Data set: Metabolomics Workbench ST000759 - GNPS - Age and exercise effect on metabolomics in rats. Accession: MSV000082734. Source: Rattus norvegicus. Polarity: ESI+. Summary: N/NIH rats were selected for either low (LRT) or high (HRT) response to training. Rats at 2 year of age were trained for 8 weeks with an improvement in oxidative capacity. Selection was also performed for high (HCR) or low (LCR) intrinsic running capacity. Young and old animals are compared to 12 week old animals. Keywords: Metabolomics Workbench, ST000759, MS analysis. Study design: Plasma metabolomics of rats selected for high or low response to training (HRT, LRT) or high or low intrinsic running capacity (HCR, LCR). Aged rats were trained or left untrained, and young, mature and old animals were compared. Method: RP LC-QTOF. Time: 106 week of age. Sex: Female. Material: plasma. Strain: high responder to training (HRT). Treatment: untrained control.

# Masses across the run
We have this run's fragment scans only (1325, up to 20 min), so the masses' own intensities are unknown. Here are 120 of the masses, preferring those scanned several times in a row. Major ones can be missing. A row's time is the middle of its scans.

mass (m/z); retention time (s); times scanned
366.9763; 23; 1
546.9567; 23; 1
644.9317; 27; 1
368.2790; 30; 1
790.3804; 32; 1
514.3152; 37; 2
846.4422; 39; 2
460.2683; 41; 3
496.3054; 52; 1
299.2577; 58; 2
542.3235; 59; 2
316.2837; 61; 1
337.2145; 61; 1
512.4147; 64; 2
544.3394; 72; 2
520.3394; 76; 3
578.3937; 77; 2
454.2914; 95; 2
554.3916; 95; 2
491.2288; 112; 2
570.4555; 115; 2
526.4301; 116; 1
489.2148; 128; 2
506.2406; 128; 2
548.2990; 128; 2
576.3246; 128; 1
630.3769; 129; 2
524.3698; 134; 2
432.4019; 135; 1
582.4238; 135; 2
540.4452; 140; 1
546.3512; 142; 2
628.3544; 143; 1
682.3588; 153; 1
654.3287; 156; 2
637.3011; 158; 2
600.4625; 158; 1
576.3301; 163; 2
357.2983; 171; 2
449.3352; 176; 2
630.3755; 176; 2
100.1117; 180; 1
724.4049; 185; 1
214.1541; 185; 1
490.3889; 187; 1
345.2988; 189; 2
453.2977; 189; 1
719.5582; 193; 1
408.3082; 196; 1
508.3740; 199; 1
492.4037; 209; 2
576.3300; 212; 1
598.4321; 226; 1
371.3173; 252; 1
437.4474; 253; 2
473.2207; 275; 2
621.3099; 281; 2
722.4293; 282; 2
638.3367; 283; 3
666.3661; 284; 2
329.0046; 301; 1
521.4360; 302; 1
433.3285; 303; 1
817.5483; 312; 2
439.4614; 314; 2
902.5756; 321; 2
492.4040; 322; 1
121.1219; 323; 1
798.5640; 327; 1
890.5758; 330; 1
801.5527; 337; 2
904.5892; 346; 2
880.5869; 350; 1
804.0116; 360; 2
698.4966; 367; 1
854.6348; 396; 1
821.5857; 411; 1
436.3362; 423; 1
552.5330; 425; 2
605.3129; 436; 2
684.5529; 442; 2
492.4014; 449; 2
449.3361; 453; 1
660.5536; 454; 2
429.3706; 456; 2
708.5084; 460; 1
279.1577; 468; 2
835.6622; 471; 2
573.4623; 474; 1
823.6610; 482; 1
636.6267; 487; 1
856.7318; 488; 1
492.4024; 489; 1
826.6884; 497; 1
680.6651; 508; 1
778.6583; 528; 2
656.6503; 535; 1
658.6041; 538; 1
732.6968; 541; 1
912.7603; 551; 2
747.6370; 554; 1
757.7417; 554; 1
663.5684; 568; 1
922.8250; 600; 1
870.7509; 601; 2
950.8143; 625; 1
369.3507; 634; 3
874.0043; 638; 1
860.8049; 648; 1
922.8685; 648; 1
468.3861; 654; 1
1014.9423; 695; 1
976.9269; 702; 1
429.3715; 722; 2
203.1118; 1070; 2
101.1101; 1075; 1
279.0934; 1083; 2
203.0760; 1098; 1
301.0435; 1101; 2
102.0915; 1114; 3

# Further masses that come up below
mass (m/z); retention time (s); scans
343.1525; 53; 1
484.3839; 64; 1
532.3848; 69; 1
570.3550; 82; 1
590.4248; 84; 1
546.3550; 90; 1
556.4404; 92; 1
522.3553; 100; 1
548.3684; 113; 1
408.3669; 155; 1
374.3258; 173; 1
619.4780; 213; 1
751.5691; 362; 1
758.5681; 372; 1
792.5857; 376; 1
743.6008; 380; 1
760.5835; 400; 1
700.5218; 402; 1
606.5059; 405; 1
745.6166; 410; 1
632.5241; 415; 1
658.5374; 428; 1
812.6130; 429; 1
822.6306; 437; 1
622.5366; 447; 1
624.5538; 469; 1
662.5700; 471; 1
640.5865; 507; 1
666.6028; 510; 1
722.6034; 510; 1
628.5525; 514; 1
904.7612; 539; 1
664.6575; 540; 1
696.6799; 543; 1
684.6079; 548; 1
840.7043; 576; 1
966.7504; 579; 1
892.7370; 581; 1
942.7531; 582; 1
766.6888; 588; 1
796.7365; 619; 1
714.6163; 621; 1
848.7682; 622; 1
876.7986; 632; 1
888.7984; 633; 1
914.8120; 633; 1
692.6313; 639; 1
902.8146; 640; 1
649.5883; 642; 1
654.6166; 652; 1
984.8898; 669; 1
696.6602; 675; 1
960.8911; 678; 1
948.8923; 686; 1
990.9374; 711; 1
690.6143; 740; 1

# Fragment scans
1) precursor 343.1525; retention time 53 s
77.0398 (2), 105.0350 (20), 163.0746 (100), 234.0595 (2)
[M+H]+ of C20H22O5; best candidate, uncertain: Di(propylene glycol) dibenzoate, CC(COCC(C)OC(=O)c1ccccc1)OC(=O)c1ccccc1. This scan alone may not settle the call.
Possible structures for C20H22O5 [M+H]+ (probability):
Di(propylene glycol) dibenzoate, CC(COCC(C)OC(=O)c1ccccc1)OC(=O)c1ccccc1 0.56
3-(3-benzoyloxypropoxy)propyl benzoate, O=C(OCCCOCCCOC(=O)c1ccccc1)c1ccccc1 0.04
2-(2-benzoyloxypropoxy)propyl benzoate, CC(COC(=O)c1ccccc1)OCC(C)OC(=O)c1ccccc1 0.03
not listed 0.37

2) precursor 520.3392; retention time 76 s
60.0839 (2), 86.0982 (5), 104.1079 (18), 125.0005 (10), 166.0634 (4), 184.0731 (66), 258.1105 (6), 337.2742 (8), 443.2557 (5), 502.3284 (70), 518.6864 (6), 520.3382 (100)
Level 3: LPC 18:2 | C26H50NO7P | [M+H]+.

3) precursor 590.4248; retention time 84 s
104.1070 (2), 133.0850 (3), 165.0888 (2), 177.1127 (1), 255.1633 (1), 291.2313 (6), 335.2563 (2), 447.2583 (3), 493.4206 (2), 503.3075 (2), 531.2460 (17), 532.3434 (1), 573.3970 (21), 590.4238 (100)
[M+NH4]+ of C31H56O9; best candidate, uncertain: CCCCCCCCCc1ccc(OCCOCCOCCOCCOCCOCCOCCOCCO)cc1. This scan alone may not settle the call.
Possible structures for C31H56O9 [M+NH4]+ (probability):
CCCCCCCCCc1ccc(OCCOCCOCCOCCOCCOCCOCCOCCO)cc1 0.54
CCCCC(CCCC)c1ccc(OCCOCCOCCOCCOCCOCCOCCOCCO)cc1 0.03
not listed 0.43

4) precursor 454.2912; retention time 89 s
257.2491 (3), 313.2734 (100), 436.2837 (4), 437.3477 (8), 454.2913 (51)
Fragments are those of a lysophosphatidylethanolamine. Mass fits LPE 16:0, C21H44NO7P, as [M+H]+.

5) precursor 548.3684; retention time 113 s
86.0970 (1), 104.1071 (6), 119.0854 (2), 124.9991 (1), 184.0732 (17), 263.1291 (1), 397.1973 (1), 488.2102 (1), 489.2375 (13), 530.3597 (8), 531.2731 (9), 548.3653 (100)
[M+H]+ of LPC 20:2, C28H54NO7P (rule-based lipid annotation).

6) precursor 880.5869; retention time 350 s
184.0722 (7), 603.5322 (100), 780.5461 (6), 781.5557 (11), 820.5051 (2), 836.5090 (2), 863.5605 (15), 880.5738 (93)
[M+NH4]+ of PI 36:2, C45H83O13P (rule-based lipid annotation).

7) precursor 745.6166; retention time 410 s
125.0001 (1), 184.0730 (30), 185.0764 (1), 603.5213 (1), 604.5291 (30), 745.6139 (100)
SM 37:1;O2, C42H85N2O6P, [M+H]+; sphingomyelin by its class-specific fragments. Only the total of carbons and double bonds is known.

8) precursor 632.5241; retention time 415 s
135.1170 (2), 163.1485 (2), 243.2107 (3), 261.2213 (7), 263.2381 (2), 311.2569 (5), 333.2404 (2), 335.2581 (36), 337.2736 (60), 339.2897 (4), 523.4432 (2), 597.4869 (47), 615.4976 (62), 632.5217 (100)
The fragments point to diacylglycerol: DG 18:2_18:3, C39H66O5, [M+NH4]+.

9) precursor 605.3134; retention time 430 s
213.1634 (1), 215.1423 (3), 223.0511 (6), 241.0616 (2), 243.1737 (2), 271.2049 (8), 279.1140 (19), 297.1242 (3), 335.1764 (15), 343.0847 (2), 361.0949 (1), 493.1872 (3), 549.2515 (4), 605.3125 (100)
C33H50O6P2, [M+H]+: Bis (2,4-di-tert-butylphenyl) pentaerythritol diphosphite or an isomer (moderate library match). CC(C)(C)c1ccc(OP2OCC3(CO2)COP(Oc2ccc(C(C)(C)C)cc2C(C)(C)C)OC3)c(C(C)(C)C)c1

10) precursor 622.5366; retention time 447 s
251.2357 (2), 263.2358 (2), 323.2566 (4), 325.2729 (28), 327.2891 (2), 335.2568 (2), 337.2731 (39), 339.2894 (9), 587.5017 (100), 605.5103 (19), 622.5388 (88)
Fragments are those of a diacylglycerol. Mass fits DG 17:1_18:2, C38H68O5, as [M+NH4]+.

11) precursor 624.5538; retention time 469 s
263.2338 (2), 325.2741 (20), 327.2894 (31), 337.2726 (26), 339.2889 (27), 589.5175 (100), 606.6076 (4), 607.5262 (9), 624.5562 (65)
Level 3: DG 35:2 | C38H70O5 | [M+NH4]+. Sum composition; the individual chains are not resolved.

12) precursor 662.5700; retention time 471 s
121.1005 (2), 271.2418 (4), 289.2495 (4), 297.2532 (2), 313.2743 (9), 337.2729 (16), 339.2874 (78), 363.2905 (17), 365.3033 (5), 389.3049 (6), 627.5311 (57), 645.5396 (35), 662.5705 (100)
[M+NH4]+ of DG 38:4, C41H72O5 (rule-based lipid annotation).

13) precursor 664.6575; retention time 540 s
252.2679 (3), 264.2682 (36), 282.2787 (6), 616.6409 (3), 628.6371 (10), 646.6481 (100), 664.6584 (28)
Cer 18:1;O2/25:0, C43H85NO3, [M+H]+; ceramide by its class-specific fragments. Double-bond positions are not determined.

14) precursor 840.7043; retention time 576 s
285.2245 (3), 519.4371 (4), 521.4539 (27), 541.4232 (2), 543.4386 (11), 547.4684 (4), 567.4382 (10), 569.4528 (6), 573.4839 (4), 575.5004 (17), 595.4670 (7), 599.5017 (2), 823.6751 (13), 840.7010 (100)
Lipid: TG 50:6 (C53H90O6, [M+NH4]+).

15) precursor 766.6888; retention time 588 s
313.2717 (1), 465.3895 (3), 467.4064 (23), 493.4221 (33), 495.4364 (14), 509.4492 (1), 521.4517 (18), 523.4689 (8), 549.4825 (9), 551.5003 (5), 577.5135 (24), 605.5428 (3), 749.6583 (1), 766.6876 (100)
triacylglycerol; TG 44:1; C47H88O6; [M+NH4]+.

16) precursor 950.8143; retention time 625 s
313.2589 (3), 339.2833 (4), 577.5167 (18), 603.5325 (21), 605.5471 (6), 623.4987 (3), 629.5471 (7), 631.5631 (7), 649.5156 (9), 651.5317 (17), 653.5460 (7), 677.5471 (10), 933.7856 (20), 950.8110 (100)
Lipid: TG 58:7 (C61H104O6, [M+NH4]+).

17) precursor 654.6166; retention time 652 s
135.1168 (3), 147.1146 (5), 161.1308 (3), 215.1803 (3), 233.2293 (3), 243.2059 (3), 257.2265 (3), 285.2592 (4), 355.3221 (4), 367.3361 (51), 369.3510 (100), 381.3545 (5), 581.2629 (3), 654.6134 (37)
Lipid: CE 17:1 (C44H76O2, [M+NH4]+).

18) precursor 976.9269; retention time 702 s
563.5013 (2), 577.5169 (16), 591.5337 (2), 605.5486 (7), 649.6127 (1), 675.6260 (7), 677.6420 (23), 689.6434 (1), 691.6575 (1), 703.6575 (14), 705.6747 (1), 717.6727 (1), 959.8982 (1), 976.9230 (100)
Lipid: TG 59:1 (C62H118O6, [M+NH4]+).

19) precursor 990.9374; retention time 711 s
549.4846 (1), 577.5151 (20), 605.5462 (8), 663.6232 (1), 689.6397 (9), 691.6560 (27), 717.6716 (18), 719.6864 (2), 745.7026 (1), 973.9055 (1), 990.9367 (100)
[M+NH4]+ of TG 60:1, C63H120O6 (rule-based lipid annotation). Sum composition; the individual chains are not resolved.

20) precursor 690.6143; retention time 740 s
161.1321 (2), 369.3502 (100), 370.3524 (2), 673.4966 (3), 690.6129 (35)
Level 3: CE 20:4 | C47H76O2 | [M+NH4]+.

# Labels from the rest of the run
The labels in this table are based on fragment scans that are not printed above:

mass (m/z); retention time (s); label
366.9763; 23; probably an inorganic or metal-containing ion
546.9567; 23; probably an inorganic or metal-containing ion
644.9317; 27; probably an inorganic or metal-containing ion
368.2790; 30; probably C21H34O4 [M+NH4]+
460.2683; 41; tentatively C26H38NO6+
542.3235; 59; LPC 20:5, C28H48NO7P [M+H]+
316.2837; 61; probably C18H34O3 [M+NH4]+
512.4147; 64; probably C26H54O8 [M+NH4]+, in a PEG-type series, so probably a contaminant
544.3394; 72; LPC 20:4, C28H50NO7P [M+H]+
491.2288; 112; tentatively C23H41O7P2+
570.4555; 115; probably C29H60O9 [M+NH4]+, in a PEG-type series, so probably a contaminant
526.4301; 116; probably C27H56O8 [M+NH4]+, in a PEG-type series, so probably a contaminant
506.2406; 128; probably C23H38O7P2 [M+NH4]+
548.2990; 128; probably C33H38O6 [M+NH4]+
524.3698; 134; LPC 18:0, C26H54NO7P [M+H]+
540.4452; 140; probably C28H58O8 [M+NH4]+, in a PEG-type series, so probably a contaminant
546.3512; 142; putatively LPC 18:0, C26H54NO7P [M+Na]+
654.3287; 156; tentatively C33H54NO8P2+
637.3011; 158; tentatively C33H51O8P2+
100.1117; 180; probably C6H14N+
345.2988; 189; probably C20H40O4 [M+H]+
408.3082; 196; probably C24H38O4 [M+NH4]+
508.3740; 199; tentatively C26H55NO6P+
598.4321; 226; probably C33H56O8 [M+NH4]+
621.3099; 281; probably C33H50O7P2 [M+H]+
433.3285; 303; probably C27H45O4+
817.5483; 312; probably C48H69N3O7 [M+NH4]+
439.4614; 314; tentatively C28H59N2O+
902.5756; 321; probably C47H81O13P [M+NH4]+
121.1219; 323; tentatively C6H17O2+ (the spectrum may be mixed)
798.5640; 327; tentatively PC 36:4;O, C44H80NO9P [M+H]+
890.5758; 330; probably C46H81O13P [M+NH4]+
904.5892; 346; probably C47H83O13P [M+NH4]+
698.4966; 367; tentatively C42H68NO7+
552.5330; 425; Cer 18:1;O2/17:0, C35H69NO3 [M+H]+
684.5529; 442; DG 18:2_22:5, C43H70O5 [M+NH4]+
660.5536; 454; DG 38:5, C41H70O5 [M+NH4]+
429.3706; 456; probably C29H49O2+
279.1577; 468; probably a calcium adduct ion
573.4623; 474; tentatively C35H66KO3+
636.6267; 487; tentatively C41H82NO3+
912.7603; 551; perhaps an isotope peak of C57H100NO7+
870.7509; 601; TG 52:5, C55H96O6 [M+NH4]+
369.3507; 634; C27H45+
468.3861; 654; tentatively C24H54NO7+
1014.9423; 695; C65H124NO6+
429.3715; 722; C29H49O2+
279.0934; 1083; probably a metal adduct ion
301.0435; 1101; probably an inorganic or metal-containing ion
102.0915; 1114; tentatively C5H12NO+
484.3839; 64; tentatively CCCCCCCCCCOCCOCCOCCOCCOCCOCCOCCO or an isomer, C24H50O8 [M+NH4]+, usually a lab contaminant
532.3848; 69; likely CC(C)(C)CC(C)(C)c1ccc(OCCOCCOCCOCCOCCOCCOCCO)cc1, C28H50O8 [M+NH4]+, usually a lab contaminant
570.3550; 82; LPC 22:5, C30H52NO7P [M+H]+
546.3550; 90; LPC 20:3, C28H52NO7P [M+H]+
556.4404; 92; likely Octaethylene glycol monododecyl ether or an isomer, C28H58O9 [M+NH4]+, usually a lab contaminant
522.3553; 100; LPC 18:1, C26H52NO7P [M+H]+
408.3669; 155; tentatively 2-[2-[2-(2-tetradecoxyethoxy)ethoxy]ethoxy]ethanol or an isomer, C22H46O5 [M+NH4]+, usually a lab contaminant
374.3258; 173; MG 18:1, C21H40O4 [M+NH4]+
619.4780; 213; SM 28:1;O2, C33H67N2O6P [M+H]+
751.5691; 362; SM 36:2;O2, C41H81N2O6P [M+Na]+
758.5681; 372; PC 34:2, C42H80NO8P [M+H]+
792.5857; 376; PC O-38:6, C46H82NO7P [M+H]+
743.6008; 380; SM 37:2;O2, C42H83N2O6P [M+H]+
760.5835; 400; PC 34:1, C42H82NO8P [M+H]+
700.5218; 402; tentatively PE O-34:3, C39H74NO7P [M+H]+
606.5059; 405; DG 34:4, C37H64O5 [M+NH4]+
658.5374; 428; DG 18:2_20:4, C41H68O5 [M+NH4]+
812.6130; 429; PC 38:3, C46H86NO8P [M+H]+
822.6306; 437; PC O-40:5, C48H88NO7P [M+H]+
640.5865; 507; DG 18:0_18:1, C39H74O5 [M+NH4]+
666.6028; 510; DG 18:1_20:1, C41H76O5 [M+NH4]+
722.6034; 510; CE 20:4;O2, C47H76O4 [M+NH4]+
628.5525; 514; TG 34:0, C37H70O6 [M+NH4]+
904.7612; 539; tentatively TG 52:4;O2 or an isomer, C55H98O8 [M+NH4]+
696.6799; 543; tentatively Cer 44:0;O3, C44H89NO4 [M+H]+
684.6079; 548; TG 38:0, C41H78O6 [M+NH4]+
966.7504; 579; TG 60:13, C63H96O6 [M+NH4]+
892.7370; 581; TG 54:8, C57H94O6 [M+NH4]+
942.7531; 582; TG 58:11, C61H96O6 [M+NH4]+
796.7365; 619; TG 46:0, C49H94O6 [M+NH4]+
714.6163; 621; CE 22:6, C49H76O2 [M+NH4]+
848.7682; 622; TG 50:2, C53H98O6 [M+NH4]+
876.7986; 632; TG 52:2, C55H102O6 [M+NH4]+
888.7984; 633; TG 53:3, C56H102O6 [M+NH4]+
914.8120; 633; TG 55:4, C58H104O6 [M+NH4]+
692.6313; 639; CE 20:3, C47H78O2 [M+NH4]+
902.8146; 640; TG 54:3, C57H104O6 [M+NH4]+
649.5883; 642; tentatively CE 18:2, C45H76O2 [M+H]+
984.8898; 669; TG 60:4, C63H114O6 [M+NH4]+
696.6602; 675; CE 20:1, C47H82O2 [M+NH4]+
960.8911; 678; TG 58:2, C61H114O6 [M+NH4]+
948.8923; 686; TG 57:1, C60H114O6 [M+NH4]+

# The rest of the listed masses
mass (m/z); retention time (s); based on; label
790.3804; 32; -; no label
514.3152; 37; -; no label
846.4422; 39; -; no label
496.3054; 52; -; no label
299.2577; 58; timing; probably [M+H]+ of the molecule that gives 316.2837 (C18H34O3)
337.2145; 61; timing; probably [M+K]+ of the molecule that gives 316.2837 (C18H34O3)
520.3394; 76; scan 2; LPC 18:2, C26H50NO7P [M+H]+
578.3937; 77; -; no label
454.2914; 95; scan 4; LPE 16:0, C21H44NO7P [M+H]+
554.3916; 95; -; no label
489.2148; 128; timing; probably [M+H]+ of the molecule that gives 506.2406 (C23H38O7P2)
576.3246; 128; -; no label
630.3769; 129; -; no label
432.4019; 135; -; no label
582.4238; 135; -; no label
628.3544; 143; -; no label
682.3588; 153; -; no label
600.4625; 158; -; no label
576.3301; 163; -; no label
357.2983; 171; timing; probably [M+H]+ of the molecule that gives 374.3258 (MG 18:1)
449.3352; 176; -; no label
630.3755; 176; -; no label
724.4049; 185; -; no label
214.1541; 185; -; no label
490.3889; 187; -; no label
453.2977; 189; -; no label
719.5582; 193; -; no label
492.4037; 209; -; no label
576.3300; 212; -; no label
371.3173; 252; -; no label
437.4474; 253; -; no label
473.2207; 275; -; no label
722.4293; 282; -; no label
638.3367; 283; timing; probably [M+NH4]+ of the molecule that gives 621.3099 (C33H50O7P2)
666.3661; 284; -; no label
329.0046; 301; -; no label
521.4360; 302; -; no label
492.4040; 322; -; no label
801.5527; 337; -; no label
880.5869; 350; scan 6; PI 36:2, C45H83O13P [M+NH4]+
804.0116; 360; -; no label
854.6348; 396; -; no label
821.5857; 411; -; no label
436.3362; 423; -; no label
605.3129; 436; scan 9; tentatively Bis (2,4-di-tert-butylphenyl) pentaerythritol diphosphite or an isomer, C33H50O6P2 [M+H]+, usually a lab contaminant
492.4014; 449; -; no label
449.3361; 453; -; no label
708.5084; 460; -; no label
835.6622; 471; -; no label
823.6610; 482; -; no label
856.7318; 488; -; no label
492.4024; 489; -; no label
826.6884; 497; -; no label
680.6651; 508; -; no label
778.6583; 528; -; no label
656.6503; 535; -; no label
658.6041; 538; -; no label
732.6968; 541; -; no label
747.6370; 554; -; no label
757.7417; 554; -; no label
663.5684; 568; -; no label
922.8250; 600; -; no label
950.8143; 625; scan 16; TG 58:7, C61H104O6 [M+NH4]+
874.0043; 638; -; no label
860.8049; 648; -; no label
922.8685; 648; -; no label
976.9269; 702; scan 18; TG 59:1, C62H118O6 [M+NH4]+
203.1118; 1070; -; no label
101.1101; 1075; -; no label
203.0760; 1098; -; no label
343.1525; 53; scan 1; tentatively Di(propylene glycol) dibenzoate, C20H22O5 [M+H]+, usually a lab contaminant
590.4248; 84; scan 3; tentatively CCCCCCCCCc1ccc(OCCOCCOCCOCCOCCOCCOCCOCCO)cc1, C31H56O9 [M+NH4]+, usually a lab contaminant
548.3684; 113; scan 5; LPC 20:2, C28H54NO7P [M+H]+
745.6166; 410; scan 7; SM 37:1;O2, C42H85N2O6P [M+H]+
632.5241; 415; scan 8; DG 18:2_18:3, C39H66O5 [M+NH4]+
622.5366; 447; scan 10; DG 17:1_18:2, C38H68O5 [M+NH4]+
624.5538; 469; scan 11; DG 35:2, C38H70O5 [M+NH4]+
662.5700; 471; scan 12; DG 38:4, C41H72O5 [M+NH4]+
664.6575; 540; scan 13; Cer 18:1;O2/25:0, C43H85NO3 [M+H]+
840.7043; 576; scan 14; TG 50:6, C53H90O6 [M+NH4]+
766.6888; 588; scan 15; TG 44:1, C47H88O6 [M+NH4]+
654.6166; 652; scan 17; CE 17:1, C44H76O2 [M+NH4]+
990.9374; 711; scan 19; TG 60:1, C63H120O6 [M+NH4]+
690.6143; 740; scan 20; CE 20:4, C47H76O2 [M+NH4]+

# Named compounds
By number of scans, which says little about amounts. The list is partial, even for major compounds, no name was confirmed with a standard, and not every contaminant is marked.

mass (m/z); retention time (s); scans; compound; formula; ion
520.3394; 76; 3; LPC 18:2; C26H50NO7P; [M+H]+
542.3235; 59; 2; LPC 20:5; C28H48NO7P; [M+H]+
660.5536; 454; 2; DG 38:5; C41H70O5; [M+NH4]+
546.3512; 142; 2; putatively LPC 18:0; C26H54NO7P; [M+Na]+
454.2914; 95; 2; LPE 16:0; C21H44NO7P; [M+H]+
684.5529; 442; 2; DG 18:2_22:5; C43H70O5; [M+NH4]+
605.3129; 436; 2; tentatively Bis (2,4-di-tert-butylphenyl) pentaerythritol diphosphite or an isomer, usually a lab contaminant; C33H50O6P2; [M+H]+
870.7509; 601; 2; TG 52:5; C55H96O6; [M+NH4]+
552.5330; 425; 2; Cer 18:1;O2/17:0; C35H69NO3; [M+H]+
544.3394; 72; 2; LPC 20:4; C28H50NO7P; [M+H]+
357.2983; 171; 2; MG 18:1; C21H40O4; probably [M+H]+
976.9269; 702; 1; TG 59:1; C62H118O6; [M+NH4]+
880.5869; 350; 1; PI 36:2; C45H83O13P; [M+NH4]+
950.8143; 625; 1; TG 58:7; C61H104O6; [M+NH4]+
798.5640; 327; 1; tentatively PC 36:4;O; C44H80NO9P; [M+H]+
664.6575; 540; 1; Cer 18:1;O2/25:0; C43H85NO3; [M+H]+
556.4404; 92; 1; likely Octaethylene glycol monododecyl ether or an isomer, usually a lab contaminant; C28H58O9; [M+NH4]+
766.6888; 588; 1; TG 44:1; C47H88O6; [M+NH4]+
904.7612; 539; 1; tentatively TG 52:4;O2 or an isomer; C55H98O8; [M+NH4]+
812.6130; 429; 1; PC 38:3; C46H86NO8P; [M+H]+
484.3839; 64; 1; tentatively CCCCCCCCCCOCCOCCOCCOCCOCCOCCOCCO or an isomer, usually a lab contaminant; C24H50O8; [M+NH4]+
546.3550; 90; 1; LPC 20:3; C28H52NO7P; [M+H]+
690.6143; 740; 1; CE 20:4; C47H76O2; [M+NH4]+
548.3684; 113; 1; LPC 20:2; C28H54NO7P; [M+H]+
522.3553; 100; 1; LPC 18:1; C26H52NO7P; [M+H]+
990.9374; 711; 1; TG 60:1; C63H120O6; [M+NH4]+
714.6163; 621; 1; CE 22:6; C49H76O2; [M+NH4]+
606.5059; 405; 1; DG 34:4; C37H64O5; [M+NH4]+
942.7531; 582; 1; TG 58:11; C61H96O6; [M+NH4]+
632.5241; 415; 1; DG 18:2_18:3; C39H66O5; [M+NH4]+
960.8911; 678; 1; TG 58:2; C61H114O6; [M+NH4]+
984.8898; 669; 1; TG 60:4; C63H114O6; [M+NH4]+
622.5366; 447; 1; DG 17:1_18:2; C38H68O5; [M+NH4]+
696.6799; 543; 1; tentatively Cer 44:0;O3; C44H89NO4; [M+H]+
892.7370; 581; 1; TG 54:8; C57H94O6; [M+NH4]+
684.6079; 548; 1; TG 38:0; C41H78O6; [M+NH4]+
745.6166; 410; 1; SM 37:1;O2; C42H85N2O6P; [M+H]+
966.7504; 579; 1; TG 60:13; C63H96O6; [M+NH4]+
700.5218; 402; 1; tentatively PE O-34:3; C39H74NO7P; [M+H]+
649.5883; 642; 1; tentatively CE 18:2; C45H76O2; [M+H]+
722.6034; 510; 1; CE 20:4;O2; C47H76O4; [M+NH4]+
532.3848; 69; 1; likely CC(C)(C)CC(C)(C)c1ccc(OCCOCCOCCOCCOCCOCCOCCO)cc1, usually a lab contaminant; C28H50O8; [M+NH4]+
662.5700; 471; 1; DG 38:4; C41H72O5; [M+NH4]+
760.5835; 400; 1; PC 34:1; C42H82NO8P; [M+H]+
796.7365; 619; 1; TG 46:0; C49H94O6; [M+NH4]+
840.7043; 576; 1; TG 50:6; C53H90O6; [M+NH4]+
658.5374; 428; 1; DG 18:2_20:4; C41H68O5; [M+NH4]+
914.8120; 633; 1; TG 55:4; C58H104O6; [M+NH4]+
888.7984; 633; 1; TG 53:3; C56H102O6; [M+NH4]+
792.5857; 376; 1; PC O-38:6; C46H82NO7P; [M+H]+
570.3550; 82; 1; LPC 22:5; C30H52NO7P; [M+H]+
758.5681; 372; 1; PC 34:2; C42H80NO8P; [M+H]+
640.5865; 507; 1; DG 18:0_18:1; C39H74O5; [M+NH4]+
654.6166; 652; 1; CE 17:1; C44H76O2; [M+NH4]+
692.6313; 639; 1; CE 20:3; C47H78O2; [M+NH4]+
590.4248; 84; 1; tentatively CCCCCCCCCc1ccc(OCCOCCOCCOCCOCCOCCOCCOCCO)cc1, usually a lab contaminant; C31H56O9; [M+NH4]+
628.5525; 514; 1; TG 34:0; C37H70O6; [M+NH4]+
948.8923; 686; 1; TG 57:1; C60H114O6; [M+NH4]+
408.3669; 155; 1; tentatively 2-[2-[2-(2-tetradecoxyethoxy)ethoxy]ethoxy]ethanol or an isomer, usually a lab contaminant; C22H46O5; [M+NH4]+
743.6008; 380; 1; SM 37:2;O2; C42H83N2O6P; [M+H]+
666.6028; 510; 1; DG 18:1_20:1; C41H76O5; [M+NH4]+
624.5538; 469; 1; DG 35:2; C38H70O5; [M+NH4]+
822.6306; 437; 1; PC O-40:5; C48H88NO7P; [M+H]+
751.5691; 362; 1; SM 36:2;O2; C41H81N2O6P; [M+Na]+
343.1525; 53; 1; tentatively Di(propylene glycol) dibenzoate, usually a lab contaminant; C20H22O5; [M+H]+
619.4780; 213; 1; SM 28:1;O2; C33H67N2O6P; [M+H]+
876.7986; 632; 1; TG 52:2; C55H102O6; [M+NH4]+
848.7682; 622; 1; TG 50:2; C53H98O6; [M+NH4]+
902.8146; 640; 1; TG 54:3; C57H104O6; [M+NH4]+
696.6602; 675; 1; CE 20:1; C47H82O2; [M+NH4]+